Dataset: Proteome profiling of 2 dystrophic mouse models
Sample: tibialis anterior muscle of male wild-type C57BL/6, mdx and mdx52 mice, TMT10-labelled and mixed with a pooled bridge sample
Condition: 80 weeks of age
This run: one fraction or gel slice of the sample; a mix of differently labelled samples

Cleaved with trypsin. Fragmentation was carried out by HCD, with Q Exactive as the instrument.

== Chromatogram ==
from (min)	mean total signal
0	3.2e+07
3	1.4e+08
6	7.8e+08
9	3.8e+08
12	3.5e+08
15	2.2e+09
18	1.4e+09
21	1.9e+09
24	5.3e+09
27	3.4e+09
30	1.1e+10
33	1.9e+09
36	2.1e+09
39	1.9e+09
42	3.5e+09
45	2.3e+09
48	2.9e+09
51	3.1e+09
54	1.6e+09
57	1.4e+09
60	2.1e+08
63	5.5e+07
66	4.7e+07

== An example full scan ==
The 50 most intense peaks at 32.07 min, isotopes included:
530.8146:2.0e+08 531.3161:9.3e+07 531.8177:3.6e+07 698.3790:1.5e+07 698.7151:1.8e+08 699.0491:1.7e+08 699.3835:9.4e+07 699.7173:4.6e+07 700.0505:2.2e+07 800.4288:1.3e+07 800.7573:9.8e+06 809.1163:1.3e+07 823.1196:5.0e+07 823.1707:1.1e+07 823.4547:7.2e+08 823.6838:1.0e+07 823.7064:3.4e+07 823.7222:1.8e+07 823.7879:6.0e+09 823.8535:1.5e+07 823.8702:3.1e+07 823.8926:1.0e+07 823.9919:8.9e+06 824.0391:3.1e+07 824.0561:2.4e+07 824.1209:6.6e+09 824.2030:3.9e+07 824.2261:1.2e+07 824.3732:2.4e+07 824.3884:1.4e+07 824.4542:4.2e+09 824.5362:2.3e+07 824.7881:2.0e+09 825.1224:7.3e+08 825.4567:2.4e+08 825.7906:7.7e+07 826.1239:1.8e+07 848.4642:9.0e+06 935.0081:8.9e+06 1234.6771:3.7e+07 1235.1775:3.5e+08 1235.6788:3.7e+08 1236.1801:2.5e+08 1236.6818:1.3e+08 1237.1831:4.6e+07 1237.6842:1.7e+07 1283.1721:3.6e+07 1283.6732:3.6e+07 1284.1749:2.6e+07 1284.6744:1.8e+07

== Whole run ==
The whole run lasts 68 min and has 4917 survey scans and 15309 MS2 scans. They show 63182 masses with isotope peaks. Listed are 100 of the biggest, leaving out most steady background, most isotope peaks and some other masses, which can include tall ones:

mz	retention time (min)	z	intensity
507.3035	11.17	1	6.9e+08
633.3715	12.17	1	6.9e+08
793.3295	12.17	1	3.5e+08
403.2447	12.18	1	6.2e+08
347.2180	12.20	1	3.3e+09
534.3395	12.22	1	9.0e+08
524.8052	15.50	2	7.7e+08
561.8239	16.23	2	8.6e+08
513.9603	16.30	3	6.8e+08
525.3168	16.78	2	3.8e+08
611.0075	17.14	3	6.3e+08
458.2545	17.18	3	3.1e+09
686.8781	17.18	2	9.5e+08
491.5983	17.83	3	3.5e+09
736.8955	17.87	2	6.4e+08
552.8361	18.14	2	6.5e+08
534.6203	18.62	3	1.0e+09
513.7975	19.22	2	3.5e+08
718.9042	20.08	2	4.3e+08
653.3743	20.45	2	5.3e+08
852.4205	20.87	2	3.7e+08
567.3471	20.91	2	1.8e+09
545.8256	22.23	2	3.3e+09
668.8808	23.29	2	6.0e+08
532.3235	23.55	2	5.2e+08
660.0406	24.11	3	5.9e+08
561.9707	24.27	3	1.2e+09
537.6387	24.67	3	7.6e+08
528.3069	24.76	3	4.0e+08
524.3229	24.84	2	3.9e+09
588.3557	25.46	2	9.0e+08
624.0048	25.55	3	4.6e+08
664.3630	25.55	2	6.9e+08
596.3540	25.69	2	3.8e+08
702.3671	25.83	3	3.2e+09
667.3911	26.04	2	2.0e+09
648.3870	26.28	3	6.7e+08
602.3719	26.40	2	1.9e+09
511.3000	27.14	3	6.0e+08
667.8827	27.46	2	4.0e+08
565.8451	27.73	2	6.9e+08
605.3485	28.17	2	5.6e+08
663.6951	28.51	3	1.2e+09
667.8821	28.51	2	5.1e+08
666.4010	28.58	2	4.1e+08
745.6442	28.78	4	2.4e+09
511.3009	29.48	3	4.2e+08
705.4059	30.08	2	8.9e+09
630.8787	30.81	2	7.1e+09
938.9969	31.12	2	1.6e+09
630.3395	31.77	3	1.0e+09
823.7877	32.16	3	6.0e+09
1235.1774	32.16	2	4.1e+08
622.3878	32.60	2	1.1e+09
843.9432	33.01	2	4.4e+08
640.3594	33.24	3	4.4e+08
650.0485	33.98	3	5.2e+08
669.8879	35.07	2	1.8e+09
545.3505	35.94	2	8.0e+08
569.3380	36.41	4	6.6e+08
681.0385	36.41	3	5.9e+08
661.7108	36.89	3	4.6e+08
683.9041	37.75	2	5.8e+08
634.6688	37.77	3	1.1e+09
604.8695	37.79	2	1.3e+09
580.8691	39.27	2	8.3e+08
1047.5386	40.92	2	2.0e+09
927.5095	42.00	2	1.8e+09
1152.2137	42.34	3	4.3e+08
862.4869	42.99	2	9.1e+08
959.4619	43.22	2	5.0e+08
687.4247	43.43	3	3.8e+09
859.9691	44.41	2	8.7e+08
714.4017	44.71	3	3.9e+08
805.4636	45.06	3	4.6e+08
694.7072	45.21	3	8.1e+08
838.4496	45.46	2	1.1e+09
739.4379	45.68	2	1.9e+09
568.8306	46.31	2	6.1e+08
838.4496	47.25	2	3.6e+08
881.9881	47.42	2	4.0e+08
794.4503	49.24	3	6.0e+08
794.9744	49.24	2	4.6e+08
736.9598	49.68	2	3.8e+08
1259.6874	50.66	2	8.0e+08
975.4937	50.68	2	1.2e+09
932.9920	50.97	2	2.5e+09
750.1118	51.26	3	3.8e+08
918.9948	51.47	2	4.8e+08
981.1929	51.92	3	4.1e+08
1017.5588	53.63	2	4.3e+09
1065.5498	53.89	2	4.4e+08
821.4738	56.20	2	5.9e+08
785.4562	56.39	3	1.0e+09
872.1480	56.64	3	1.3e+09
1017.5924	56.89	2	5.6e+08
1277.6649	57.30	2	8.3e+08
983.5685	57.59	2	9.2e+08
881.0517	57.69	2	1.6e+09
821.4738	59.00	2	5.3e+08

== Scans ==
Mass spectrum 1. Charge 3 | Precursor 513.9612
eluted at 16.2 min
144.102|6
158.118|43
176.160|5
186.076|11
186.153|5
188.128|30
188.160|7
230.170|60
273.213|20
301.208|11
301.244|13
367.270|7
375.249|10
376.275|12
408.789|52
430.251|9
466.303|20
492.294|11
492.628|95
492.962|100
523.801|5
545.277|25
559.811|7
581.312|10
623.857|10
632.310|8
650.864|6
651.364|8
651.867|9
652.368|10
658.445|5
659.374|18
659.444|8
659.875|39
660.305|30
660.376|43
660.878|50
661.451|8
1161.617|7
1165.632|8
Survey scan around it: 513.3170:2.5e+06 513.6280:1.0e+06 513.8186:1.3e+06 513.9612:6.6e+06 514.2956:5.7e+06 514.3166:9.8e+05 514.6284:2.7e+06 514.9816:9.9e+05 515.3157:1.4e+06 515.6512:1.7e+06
Peaks accounted for:
intact tag: 230.170
a1: 273.213
b1: 301.208
y2^2: 367.270
y1: 376.275
b2: 430.251
parent-CH4SO^3: 492.628
parent-CH4SO^3 iso1: 492.962
b3: 545.277
a4: 632.310
b4: 660.305
Possible sequences:
1. [TMT6plex]-AEDDM[Oxidation]K[TMT6plex]K[TMT6plex] (prob. 90%)

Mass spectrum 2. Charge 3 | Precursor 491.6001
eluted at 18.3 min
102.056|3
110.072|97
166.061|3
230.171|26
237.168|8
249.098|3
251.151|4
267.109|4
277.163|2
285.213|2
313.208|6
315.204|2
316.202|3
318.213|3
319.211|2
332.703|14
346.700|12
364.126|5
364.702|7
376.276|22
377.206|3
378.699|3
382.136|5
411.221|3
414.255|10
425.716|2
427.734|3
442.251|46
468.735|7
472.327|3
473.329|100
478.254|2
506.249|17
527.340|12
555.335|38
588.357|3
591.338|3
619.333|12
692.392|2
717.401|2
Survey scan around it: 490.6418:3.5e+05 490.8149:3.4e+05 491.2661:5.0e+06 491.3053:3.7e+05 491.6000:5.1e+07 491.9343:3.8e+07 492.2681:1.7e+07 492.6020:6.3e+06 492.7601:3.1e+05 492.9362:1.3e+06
Peaks accounted for:
immonium E: 102.056
immonium H: 110.072
intact tag: 230.171
y2^2: 237.168
internal-HE-H2O: 249.098
internal-IH: 251.151
internal-HE: 267.109
internal-HED-H2O: 364.126
y1: 376.276
b1: 377.206
b4^2: 378.699
internal-HED: 382.136
y5^2: 427.734
b2-CH4SO: 442.251
y2: 473.329
a2: 478.254
b2: 506.249
b3-CH4SO: 555.335
y3: 588.357
a3: 591.338
b3: 619.333
b4-CH4SO: 692.392
y4: 717.401
Possible sequences:
1. [TMT6plex]-M[Oxidation]EIHEDPK[TMT6plex] (prob. 99%)

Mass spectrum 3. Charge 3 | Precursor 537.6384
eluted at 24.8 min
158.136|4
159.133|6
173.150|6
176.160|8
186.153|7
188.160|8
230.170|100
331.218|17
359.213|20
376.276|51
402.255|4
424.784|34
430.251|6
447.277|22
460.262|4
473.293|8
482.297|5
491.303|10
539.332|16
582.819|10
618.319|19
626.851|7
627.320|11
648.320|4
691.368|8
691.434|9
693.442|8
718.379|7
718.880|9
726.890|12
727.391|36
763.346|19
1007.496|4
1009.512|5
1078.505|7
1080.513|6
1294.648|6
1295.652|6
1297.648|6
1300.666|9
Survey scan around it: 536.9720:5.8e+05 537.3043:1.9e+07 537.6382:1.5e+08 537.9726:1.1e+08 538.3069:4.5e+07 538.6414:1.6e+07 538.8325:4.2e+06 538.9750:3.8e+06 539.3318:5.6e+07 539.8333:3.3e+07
Peaks accounted for:
intact tag: 230.170
a1: 331.218
b1: 359.213
y1: 376.276
a2: 402.255
y3^2: 424.784
b2: 430.251
y2-H2O: 473.293
y4^2: 482.297
y2: 491.303
y5-NH3^2: 582.819
b6^2: 618.319
y6^2: 626.851
b3: 648.320
b4: 763.346
Possible sequences:
1. [TMT6plex]-EAW[Dioxidation]DK[TMT6plex]DK[TMT6plex] (prob. 90%)

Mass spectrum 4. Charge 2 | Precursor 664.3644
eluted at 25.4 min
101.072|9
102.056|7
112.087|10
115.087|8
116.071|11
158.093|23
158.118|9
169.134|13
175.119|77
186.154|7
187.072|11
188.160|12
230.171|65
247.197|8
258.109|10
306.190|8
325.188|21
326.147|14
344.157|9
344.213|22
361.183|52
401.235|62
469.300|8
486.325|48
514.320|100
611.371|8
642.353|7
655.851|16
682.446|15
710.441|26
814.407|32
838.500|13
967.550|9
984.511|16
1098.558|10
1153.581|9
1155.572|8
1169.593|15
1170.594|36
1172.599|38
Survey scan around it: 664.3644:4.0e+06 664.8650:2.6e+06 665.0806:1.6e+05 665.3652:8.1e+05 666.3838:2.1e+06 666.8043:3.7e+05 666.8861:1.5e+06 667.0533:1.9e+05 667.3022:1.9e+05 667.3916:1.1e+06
Peaks accounted for:
immonium Q: 101.072
immonium E: 102.056
immonium R-NH3: 112.087
y1-NH3: 158.093
y1: 175.119
internal-EG: 187.072
intact tag: 230.171
internal-QE: 258.109
internal-PVQ: 325.188
y3-NH3: 344.157
b1: 344.213
y3: 361.183
b2: 401.235
a3: 486.325
b3: 514.320
b4: 611.371
parent-NH3^2: 655.851
a5: 682.446
b5: 710.441
y7: 814.407
b6: 838.500
b7: 967.550
y9: 984.511
Possible sequences:
1. [TMT6plex]-NGLPVQEGER (prob. 99%)

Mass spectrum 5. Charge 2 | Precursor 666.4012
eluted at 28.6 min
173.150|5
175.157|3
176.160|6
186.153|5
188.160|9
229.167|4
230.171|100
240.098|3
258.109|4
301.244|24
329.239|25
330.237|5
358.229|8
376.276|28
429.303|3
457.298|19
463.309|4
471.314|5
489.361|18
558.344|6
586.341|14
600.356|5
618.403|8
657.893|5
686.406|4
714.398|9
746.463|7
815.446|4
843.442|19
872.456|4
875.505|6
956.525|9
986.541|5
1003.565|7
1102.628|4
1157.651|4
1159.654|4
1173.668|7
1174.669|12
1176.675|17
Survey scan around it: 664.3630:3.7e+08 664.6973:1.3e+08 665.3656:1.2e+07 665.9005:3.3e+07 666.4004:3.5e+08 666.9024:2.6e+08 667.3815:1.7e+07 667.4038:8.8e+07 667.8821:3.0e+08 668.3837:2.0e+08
Peaks accounted for:
intact tag: 230.171
internal-QE-H2O: 240.098
internal-QE: 258.109
a1: 301.244
b1: 329.239
y1: 376.276
a2: 429.303
b2: 457.298
y2: 489.361
a3: 558.344
b3: 586.341
y3: 618.403
parent-NH3^2: 657.893
a4: 686.406
b4: 714.398
y4: 746.463
a5: 815.446
b5: 843.442
y5: 875.505
b6: 956.525
y6-NH3: 986.541
y6: 1003.565
Possible sequences:
1. [TMT6plex]-VQEQELK[TMT6plex] (prob. 99%)

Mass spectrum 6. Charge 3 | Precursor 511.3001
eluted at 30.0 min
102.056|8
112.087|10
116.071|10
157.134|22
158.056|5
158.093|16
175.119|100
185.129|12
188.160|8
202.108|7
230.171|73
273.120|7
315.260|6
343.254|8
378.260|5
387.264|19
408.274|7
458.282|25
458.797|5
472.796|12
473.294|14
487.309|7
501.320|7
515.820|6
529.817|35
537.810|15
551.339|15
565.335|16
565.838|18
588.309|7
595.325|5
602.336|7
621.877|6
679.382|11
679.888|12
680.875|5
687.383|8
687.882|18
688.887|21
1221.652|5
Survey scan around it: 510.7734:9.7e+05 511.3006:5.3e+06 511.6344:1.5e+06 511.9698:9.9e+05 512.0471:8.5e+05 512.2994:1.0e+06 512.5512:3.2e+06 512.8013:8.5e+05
Peaks accounted for:
immonium E: 102.056
immonium R-NH3: 112.087
internal-AI-CO: 157.134
y1-NH3: 158.093
y1: 175.119
internal-AI: 185.129
intact tag: 230.171
y2-NH3: 273.120
a1: 315.260
b1: 343.254
b3^2: 408.274
b2: 458.282
b4^2: 472.796
internal-DK[TMT6plex]: 473.294
internal-K[TMT6plex]E: 487.309
b5^2: 529.817
y7^2: 537.810
b6^2: 565.335
b6^2 iso1: 565.838
y5: 588.309
y8^2: 595.325
internal-DK[TMT6plex]E: 602.336
b7^2: 621.877
Possible sequences:
1. [TMT6plex]-LDK[TMT6plex]ENAIDR (prob. 50%)
2. [TMT6plex]-LDK[TMT6plex]ENALDR (prob. 50%)

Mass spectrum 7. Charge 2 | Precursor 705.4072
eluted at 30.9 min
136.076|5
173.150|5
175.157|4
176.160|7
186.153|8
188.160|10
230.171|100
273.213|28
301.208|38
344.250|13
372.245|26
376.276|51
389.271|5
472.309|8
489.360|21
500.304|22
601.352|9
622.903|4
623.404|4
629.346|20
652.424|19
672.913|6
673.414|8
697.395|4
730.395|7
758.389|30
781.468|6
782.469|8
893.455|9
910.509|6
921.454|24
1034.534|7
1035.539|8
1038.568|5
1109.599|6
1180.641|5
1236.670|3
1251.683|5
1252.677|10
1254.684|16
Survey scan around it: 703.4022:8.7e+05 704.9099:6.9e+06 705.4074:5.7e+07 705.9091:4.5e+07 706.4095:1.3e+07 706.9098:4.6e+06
Peaks accounted for:
immonium Y: 136.076
intact tag: 230.171
a1: 273.213
b1: 301.208
a2: 344.250
b2: 372.245
y1: 376.276
a3: 472.309
y2: 489.360
b3: 500.304
a4: 601.352
b4: 629.346
y3: 652.424
a5: 730.395
b5: 758.389
y4: 781.468
a6: 893.455
y5: 910.509
b6: 921.454
b7: 1034.534
b7 iso1: 1035.539
y6: 1038.568
y7: 1109.599
Possible sequences:
1. [TMT6plex]-AAQEEYIK[TMT6plex] (prob. 99%)

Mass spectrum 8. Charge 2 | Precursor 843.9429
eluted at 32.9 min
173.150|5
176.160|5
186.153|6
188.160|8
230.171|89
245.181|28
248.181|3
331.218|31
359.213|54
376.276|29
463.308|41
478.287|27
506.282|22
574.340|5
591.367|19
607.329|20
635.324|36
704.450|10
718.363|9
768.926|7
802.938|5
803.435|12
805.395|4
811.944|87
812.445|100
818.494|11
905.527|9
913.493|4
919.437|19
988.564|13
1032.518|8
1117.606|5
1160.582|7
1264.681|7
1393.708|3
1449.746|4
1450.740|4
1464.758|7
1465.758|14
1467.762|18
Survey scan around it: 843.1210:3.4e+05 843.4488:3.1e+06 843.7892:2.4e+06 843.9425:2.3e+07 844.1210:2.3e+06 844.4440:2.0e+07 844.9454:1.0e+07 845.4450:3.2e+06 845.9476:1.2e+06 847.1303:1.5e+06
Peaks accounted for:
intact tag: 230.171
a1: 331.218
b1: 359.213
y1: 376.276
y2: 463.308
a2: 478.287
b2: 506.282
y3-NH3: 574.340
y3: 591.367
a3: 607.329
b3: 635.324
y4: 704.450
b4-CH4SO: 718.363
b5-CH4SO: 805.395
parent-CH4SO^2: 811.944
parent-CH4SO^2 iso1: 812.445
y5: 818.494
y6: 905.527
b6-CH4SO: 919.437
y7-CH4SO: 988.564
b7-CH4SO: 1032.518
y8-CH4SO: 1117.606
b8-CH4SO: 1160.582
y9-CH4SO: 1264.681
Possible sequences:
1. [TMT6plex]-EFEM[Oxidation]SNLQSK[TMT6plex] (prob. 99%)

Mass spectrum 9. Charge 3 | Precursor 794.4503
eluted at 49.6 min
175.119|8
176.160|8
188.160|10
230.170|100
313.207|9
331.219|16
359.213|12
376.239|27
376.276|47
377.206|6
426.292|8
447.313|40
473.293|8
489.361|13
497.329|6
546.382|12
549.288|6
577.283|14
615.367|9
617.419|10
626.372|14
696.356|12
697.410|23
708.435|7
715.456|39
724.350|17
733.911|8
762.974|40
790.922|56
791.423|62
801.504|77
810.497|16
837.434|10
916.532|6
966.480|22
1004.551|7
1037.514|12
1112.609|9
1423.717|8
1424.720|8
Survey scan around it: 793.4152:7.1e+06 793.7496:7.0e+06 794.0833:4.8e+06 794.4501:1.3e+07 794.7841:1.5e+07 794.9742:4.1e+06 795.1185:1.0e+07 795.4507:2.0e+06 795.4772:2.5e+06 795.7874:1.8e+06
Peaks accounted for:
intact tag: 230.170
a1: 331.219
b1: 359.213
y1: 376.276
y2: 447.313
internal-K[TMT6plex]D: 473.293
y3: 546.382
a2: 549.288
b2: 577.283
internal-AAK[TMT6plex]D: 615.367
y4: 617.419
a3: 696.356
y10^2: 708.435
b3: 724.350
b9^2: 790.922
b9^2 iso1: 791.423
y6: 801.504
b4: 837.434
y7: 916.532
b5: 966.480
b6: 1037.514
Possible sequences:
1. [TMT6plex]-EW[Dioxidation]FLEAAK[TMT6plex]DPSAVAK[TMT6plex] (prob. 90%)

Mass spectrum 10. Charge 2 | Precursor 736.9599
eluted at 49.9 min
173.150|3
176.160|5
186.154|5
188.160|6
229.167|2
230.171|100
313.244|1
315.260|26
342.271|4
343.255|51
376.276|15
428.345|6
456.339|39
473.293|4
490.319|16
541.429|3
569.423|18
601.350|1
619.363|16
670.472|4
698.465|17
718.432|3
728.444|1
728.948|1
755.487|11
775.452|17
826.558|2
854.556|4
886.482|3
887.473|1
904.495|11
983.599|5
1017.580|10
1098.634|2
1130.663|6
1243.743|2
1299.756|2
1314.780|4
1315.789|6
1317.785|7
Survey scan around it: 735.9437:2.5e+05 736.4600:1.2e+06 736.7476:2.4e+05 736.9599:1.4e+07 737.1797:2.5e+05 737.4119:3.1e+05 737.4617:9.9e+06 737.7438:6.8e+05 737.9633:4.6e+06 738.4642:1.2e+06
Peaks accounted for:
intact tag: 230.171
a1: 315.260
b1: 343.255
y1: 376.276
a2: 428.345
b2: 456.339
y2-NH3: 473.293
y2: 490.319
a3: 541.429
b3: 569.423
y3-H2O: 601.350
y3: 619.363
a4: 670.472
b4: 698.465
y4: 718.432
parent-NH3^2: 728.444
parent-NH3^2 iso1: 728.948
b5: 755.487
y5: 775.452
a6: 826.558
b6: 854.556
y6-H2O: 886.482
y6-NH3: 887.473
y6: 904.495
b7: 983.599
y7: 1017.580
y8: 1130.663
Possible sequences:
1. [TMT6plex]-LLLEGVENK[TMT6plex] (prob. 99%)

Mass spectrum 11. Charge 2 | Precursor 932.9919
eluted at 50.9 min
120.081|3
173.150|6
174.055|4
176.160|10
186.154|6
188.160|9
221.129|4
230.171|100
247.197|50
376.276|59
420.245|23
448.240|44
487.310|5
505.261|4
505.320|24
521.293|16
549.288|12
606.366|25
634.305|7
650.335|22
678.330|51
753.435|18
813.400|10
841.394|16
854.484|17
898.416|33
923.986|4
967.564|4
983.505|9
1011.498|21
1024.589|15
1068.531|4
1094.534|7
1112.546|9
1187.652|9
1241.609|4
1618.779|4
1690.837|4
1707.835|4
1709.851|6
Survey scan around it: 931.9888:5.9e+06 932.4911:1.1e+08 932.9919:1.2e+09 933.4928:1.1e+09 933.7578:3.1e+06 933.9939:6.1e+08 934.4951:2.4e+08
Peaks accounted for:
immonium F: 120.081
intact tag: 230.171
y1: 376.276
a1: 420.245
b1: 448.240
y2-H2O: 487.310
y2: 505.320
a2: 521.293
b2: 549.288
y3: 606.366
a3: 650.335
b3: 678.330
y4: 753.435
a4: 813.400
b4: 841.394
y5: 854.484
b5: 898.416
parent-H2O^2: 923.986
y6: 967.564
a6: 983.505
b6: 1011.498
y7: 1024.589
b7-H2O: 1094.534
b7: 1112.546
y8: 1187.652
b8-H2O: 1241.609
Possible sequences:
1. [TMT6plex]-W[Dioxidation]TEYGLTFTEK[TMT6plex] (prob. 90%)

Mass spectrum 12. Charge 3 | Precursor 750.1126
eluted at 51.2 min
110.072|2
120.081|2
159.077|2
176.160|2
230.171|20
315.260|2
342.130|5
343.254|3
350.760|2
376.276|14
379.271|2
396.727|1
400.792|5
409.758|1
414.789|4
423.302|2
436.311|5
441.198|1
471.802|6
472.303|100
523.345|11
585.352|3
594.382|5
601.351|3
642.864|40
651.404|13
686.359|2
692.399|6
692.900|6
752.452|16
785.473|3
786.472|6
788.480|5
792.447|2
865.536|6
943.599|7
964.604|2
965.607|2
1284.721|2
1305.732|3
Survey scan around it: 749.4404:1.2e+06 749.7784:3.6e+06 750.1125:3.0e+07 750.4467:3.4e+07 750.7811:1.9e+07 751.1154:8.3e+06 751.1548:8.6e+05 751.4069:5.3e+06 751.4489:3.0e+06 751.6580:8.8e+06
Peaks accounted for:
immonium F: 120.081
internal-TG: 159.077
intact tag: 230.171
a1: 315.260
internal-DPE: 342.130
b1: 343.254
b2^2: 350.760
y1: 376.276
b3^2: 379.271
b4^2: 414.789
internal-PEDV: 441.198
b5^2: 472.303
y2: 523.345
b7^2: 585.352
y3: 594.382
internal-K[TMT6plex]GAD: 601.351
b8^2: 642.864
y4: 651.404
b9^2: 692.399
b9^2 iso1: 692.900
y5: 752.452
y6: 865.536
b5: 943.599
y7: 964.604
y7 iso1: 965.607
b8: 1284.721
y10: 1305.732
Possible sequences:
1. [TMT6plex]-LK[TMT6plex]GADPEDVITGAFK[TMT6plex] (prob. 99%)

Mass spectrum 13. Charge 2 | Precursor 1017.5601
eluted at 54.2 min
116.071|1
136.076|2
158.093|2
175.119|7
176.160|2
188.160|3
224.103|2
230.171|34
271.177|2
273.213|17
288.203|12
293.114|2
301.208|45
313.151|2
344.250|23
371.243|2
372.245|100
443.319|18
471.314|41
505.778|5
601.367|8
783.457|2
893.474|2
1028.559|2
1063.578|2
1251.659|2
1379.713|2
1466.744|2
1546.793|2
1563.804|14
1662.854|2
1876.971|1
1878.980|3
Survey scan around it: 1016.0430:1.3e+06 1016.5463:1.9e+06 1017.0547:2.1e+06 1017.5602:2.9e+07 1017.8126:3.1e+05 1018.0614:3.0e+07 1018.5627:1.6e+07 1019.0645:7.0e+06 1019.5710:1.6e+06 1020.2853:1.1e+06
Peaks accounted for:
immonium Y: 136.076
y1-NH3: 158.093
y1: 175.119
intact tag: 230.171
y2-NH3: 271.177
a1: 273.213
y2: 288.203
internal-YE: 293.114
b1: 301.208
internal-PSGA: 313.151
a2: 344.250
b2: 372.245
a3: 443.319
b3: 471.314
y5: 601.367
b7: 783.457
y7: 893.474
b10: 1028.559
y9: 1063.578
y11: 1251.659
y13: 1379.713
y14: 1466.744
y15: 1563.804
Possible sequences:
1. [TMT6plex]-AAVPSGASTGIYEALELR (prob. 99%)

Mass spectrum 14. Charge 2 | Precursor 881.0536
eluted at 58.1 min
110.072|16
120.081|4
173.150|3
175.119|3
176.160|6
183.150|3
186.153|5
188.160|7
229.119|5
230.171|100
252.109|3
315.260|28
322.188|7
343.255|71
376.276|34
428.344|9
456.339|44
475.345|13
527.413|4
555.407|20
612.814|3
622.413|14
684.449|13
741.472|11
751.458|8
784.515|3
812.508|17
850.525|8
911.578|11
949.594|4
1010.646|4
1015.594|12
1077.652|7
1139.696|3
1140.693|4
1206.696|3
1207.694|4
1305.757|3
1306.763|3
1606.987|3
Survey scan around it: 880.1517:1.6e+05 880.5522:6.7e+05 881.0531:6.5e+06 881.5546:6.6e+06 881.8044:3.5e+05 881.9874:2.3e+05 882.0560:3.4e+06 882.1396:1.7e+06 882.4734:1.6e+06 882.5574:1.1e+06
Peaks accounted for:
immonium F: 120.081
internal-VE: 229.119
intact tag: 230.171
a1: 315.260
b1: 343.255
y1: 376.276
a2: 428.344
b2: 456.339
y2: 475.345
a3: 527.413
b3: 555.407
y3: 622.413
b4: 684.449
b5: 741.472
y4: 751.458
a6: 784.515
b6: 812.508
y5: 850.525
b7: 911.578
y6: 949.594
b8: 1010.646
y8: 1077.652
b9: 1139.696
b9 iso1: 1140.693
y9: 1206.696
y9 iso1: 1207.694
y10: 1305.757
y10 iso1: 1306.763
Possible sequences:
1. [TMT6plex]-LIVEGAVVEFVK[TMT6plex] (prob. 99%)

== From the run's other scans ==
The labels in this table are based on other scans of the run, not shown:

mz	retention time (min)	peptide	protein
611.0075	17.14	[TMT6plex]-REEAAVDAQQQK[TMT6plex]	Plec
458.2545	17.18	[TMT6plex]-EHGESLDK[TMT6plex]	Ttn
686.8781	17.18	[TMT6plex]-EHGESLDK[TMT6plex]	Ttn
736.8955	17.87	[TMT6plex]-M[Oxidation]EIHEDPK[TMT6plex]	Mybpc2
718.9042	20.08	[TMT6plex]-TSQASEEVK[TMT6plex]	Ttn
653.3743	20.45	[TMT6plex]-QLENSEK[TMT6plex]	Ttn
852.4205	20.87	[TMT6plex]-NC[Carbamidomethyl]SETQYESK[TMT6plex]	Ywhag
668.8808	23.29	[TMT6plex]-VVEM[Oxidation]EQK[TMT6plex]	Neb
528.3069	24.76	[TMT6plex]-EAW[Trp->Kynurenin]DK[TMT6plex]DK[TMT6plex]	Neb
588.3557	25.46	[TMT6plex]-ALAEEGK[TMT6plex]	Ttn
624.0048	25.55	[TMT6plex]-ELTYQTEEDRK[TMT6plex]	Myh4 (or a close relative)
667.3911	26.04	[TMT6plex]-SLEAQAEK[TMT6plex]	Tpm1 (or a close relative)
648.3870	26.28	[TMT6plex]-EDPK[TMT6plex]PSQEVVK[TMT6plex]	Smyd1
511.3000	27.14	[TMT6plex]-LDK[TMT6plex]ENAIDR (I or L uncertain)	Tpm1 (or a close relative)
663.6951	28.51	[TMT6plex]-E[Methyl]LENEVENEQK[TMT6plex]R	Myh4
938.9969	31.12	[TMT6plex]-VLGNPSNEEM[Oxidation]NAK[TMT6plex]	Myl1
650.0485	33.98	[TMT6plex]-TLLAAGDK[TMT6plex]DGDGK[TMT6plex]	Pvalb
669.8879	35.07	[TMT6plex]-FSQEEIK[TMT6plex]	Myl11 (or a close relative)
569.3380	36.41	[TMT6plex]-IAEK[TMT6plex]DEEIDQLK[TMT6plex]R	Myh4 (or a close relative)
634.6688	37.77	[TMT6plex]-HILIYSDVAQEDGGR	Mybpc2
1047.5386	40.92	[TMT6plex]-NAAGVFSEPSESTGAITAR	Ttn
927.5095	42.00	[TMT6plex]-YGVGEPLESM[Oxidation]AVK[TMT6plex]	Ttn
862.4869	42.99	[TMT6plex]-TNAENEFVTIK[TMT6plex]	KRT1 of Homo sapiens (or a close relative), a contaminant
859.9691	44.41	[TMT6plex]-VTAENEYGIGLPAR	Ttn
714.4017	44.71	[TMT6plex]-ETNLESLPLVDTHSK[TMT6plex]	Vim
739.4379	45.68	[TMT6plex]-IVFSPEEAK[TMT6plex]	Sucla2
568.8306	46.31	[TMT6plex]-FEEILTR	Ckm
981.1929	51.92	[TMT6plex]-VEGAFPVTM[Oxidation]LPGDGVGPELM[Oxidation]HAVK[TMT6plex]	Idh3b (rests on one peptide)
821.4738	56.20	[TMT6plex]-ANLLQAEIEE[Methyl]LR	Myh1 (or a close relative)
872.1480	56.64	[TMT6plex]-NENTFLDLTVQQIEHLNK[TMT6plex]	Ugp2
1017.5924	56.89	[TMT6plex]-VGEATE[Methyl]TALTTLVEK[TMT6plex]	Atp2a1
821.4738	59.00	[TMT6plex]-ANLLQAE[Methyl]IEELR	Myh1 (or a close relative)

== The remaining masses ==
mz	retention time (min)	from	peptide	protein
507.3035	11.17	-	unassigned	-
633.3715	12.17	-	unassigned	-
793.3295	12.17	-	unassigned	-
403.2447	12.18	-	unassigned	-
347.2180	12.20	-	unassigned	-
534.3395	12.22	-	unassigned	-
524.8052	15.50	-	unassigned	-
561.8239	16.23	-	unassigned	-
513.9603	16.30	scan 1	[TMT6plex]-AEDDM[Oxidation]K[TMT6plex]K[TMT6plex]	Tnnt3
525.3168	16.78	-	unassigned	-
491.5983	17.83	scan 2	[TMT6plex]-M[Oxidation]EIHEDPK[TMT6plex]	Mybpc2
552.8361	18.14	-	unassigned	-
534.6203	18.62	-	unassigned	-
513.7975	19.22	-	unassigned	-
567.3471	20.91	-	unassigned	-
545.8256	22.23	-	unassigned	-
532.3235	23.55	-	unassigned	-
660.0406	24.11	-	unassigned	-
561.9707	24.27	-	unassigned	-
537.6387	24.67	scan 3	[TMT6plex]-EAW[Dioxidation]DK[TMT6plex]DK[TMT6plex]	Neb
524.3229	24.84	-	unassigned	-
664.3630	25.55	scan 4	[TMT6plex]-NGLPVQEGER	Mybpc1
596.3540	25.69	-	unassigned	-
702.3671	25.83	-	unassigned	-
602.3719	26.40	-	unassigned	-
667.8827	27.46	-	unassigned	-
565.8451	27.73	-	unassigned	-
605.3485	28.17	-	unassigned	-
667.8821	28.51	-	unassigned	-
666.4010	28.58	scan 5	[TMT6plex]-VQEQELK[TMT6plex]	Immt
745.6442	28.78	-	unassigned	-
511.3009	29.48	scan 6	[TMT6plex]-LDK[TMT6plex]ENAIDR (I or L uncertain)	Tpm1 (or a close relative)
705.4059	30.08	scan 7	[TMT6plex]-AAQEEYIK[TMT6plex]	Aldoa
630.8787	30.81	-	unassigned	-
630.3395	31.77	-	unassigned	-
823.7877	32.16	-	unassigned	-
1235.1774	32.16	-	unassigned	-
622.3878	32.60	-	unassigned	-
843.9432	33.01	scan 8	[TMT6plex]-EFEM[Oxidation]SNLQSK[TMT6plex]	Myh4 (or a close relative)
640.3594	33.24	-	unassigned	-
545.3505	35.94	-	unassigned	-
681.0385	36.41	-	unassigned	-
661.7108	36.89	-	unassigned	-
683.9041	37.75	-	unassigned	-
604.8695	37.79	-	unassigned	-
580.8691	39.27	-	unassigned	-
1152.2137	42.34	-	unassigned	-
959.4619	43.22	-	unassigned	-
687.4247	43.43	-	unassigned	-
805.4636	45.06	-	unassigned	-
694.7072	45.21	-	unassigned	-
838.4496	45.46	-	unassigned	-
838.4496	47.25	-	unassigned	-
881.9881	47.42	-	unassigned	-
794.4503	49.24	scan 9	[TMT6plex]-EW[Dioxidation]FLEAAK[TMT6plex]DPSAVAK[TMT6plex]	Gpi
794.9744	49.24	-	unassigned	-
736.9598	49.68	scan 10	[TMT6plex]-LLLEGVENK[TMT6plex]	Acsl1
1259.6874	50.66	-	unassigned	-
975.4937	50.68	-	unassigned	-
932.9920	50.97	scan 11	[TMT6plex]-W[Dioxidation]TEYGLTFTEK[TMT6plex]	Vdac1
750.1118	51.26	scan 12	[TMT6plex]-LK[TMT6plex]GADPEDVITGAFK[TMT6plex]	Myl11
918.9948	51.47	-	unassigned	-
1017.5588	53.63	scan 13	[TMT6plex]-AAVPSGASTGIYEALELR	Eno3 (or a close relative)
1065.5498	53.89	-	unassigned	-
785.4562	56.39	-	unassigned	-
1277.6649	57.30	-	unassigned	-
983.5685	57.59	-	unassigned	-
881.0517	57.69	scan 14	[TMT6plex]-LIVEGAVVEFVK[TMT6plex]	Ttn

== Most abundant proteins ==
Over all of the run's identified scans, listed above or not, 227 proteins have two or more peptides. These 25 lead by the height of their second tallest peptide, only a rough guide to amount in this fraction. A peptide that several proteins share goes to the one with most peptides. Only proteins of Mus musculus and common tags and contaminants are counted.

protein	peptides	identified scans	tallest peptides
Titin (Ttn, A2ASS6)	230	295	2.0e+09 1.8e+09 1.6e+09
Myosin-binding protein C, fast-type (Mybpc2, Q5XKE0)	16	35	3.5e+09 1.1e+09 2.6e+07
Myosin-4 (Myh4, Q5SX39)	84	153	1.2e+09 6.6e+08 4.6e+08
Nebulin (Neb, A0A571BF58)	58	85	7.6e+08 6.0e+08 2.6e+08
Tropomyosin alpha-1 chain (Tpm1, P58771)	24	42	2.0e+09 6.0e+08 2.8e+08
Myosin regulatory light chain 11 (Myl11, P97457)	12	26	1.8e+09 3.8e+08 3.4e+08
Troponin T, fast skeletal muscle (Tnnt3, Q9QZ47)	7	12	6.8e+08 3.3e+08 4.5e+07
14-3-3 protein gamma (Ywhag, P61982)	2	5	3.7e+08 3.1e+08
Plectin (Plec, Q9QXS1)	21	27	6.3e+08 2.6e+08 6.0e+07
Sarcoplasmic/endoplasmic reticulum calcium ATPase 1 (Atp2a1, Q8R429)	27	32	5.6e+08 2.4e+08 1.9e+08
Parvalbumin alpha (Pvalb, P32848)	6	10	5.2e+08 2.2e+08 3.9e+07
Myosin-1 (Myh1, Q5SX40)	27	51	5.9e+08 2.0e+08 1.3e+08
Pyruvate kinase PKM (Pkm, P52480)	10	12	2.4e+08 2.0e+08 9.4e+07
Actin, alpha skeletal muscle (Acta1, P68134)	8	15	2.5e+08 1.9e+08 1.2e+08
Alpha-actinin-3 (Actn3, O88990)	23	41	1.4e+08 1.3e+08 9.1e+07
Calpain small subunit 1 (Capns1, O88456)	3	8	2.3e+08 1.3e+08 4.8e+06
Beta-enolase (Eno3, P21550)	9	21	4.3e+09 1.2e+08 1.6e+07
Myosin light chain 1/3, skeletal muscle isoform (Myl1, P05977)	11	23	1.6e+09 1.1e+08 1.0e+08
Fructose-bisphosphate aldolase A (Aldoa, P05064)	8	23	8.9e+09 1.1e+08 2.7e+07
Troponin C, skeletal muscle (Tnnc2, P20801)	9	12	1.5e+08 9.5e+07 2.0e+07
Filamin-C (Flnc, Q8VHX6)	12	14	2.1e+08 8.1e+07 9.8e+06
Pre-B-cell leukemia transcription factor-interacting protein 1 (Pbxip1, Q3TVI8)	3	4	1.3e+08 7.8e+07 1.5e+06
Heat shock protein HSP 90-beta (Hsp90ab1, P11499)	4	13	1.3e+08 7.1e+07 2.5e+06
ATP synthase peripheral stalk subunit b, mitochondrial (Atp5pb, Q9CQQ7)	3	5	8.7e+07 7.1e+07 4.0e+06
Glycogen phosphorylase, muscle form (Pygm, Q9WUB3)	22	29	1.5e+08 6.9e+07 6.4e+07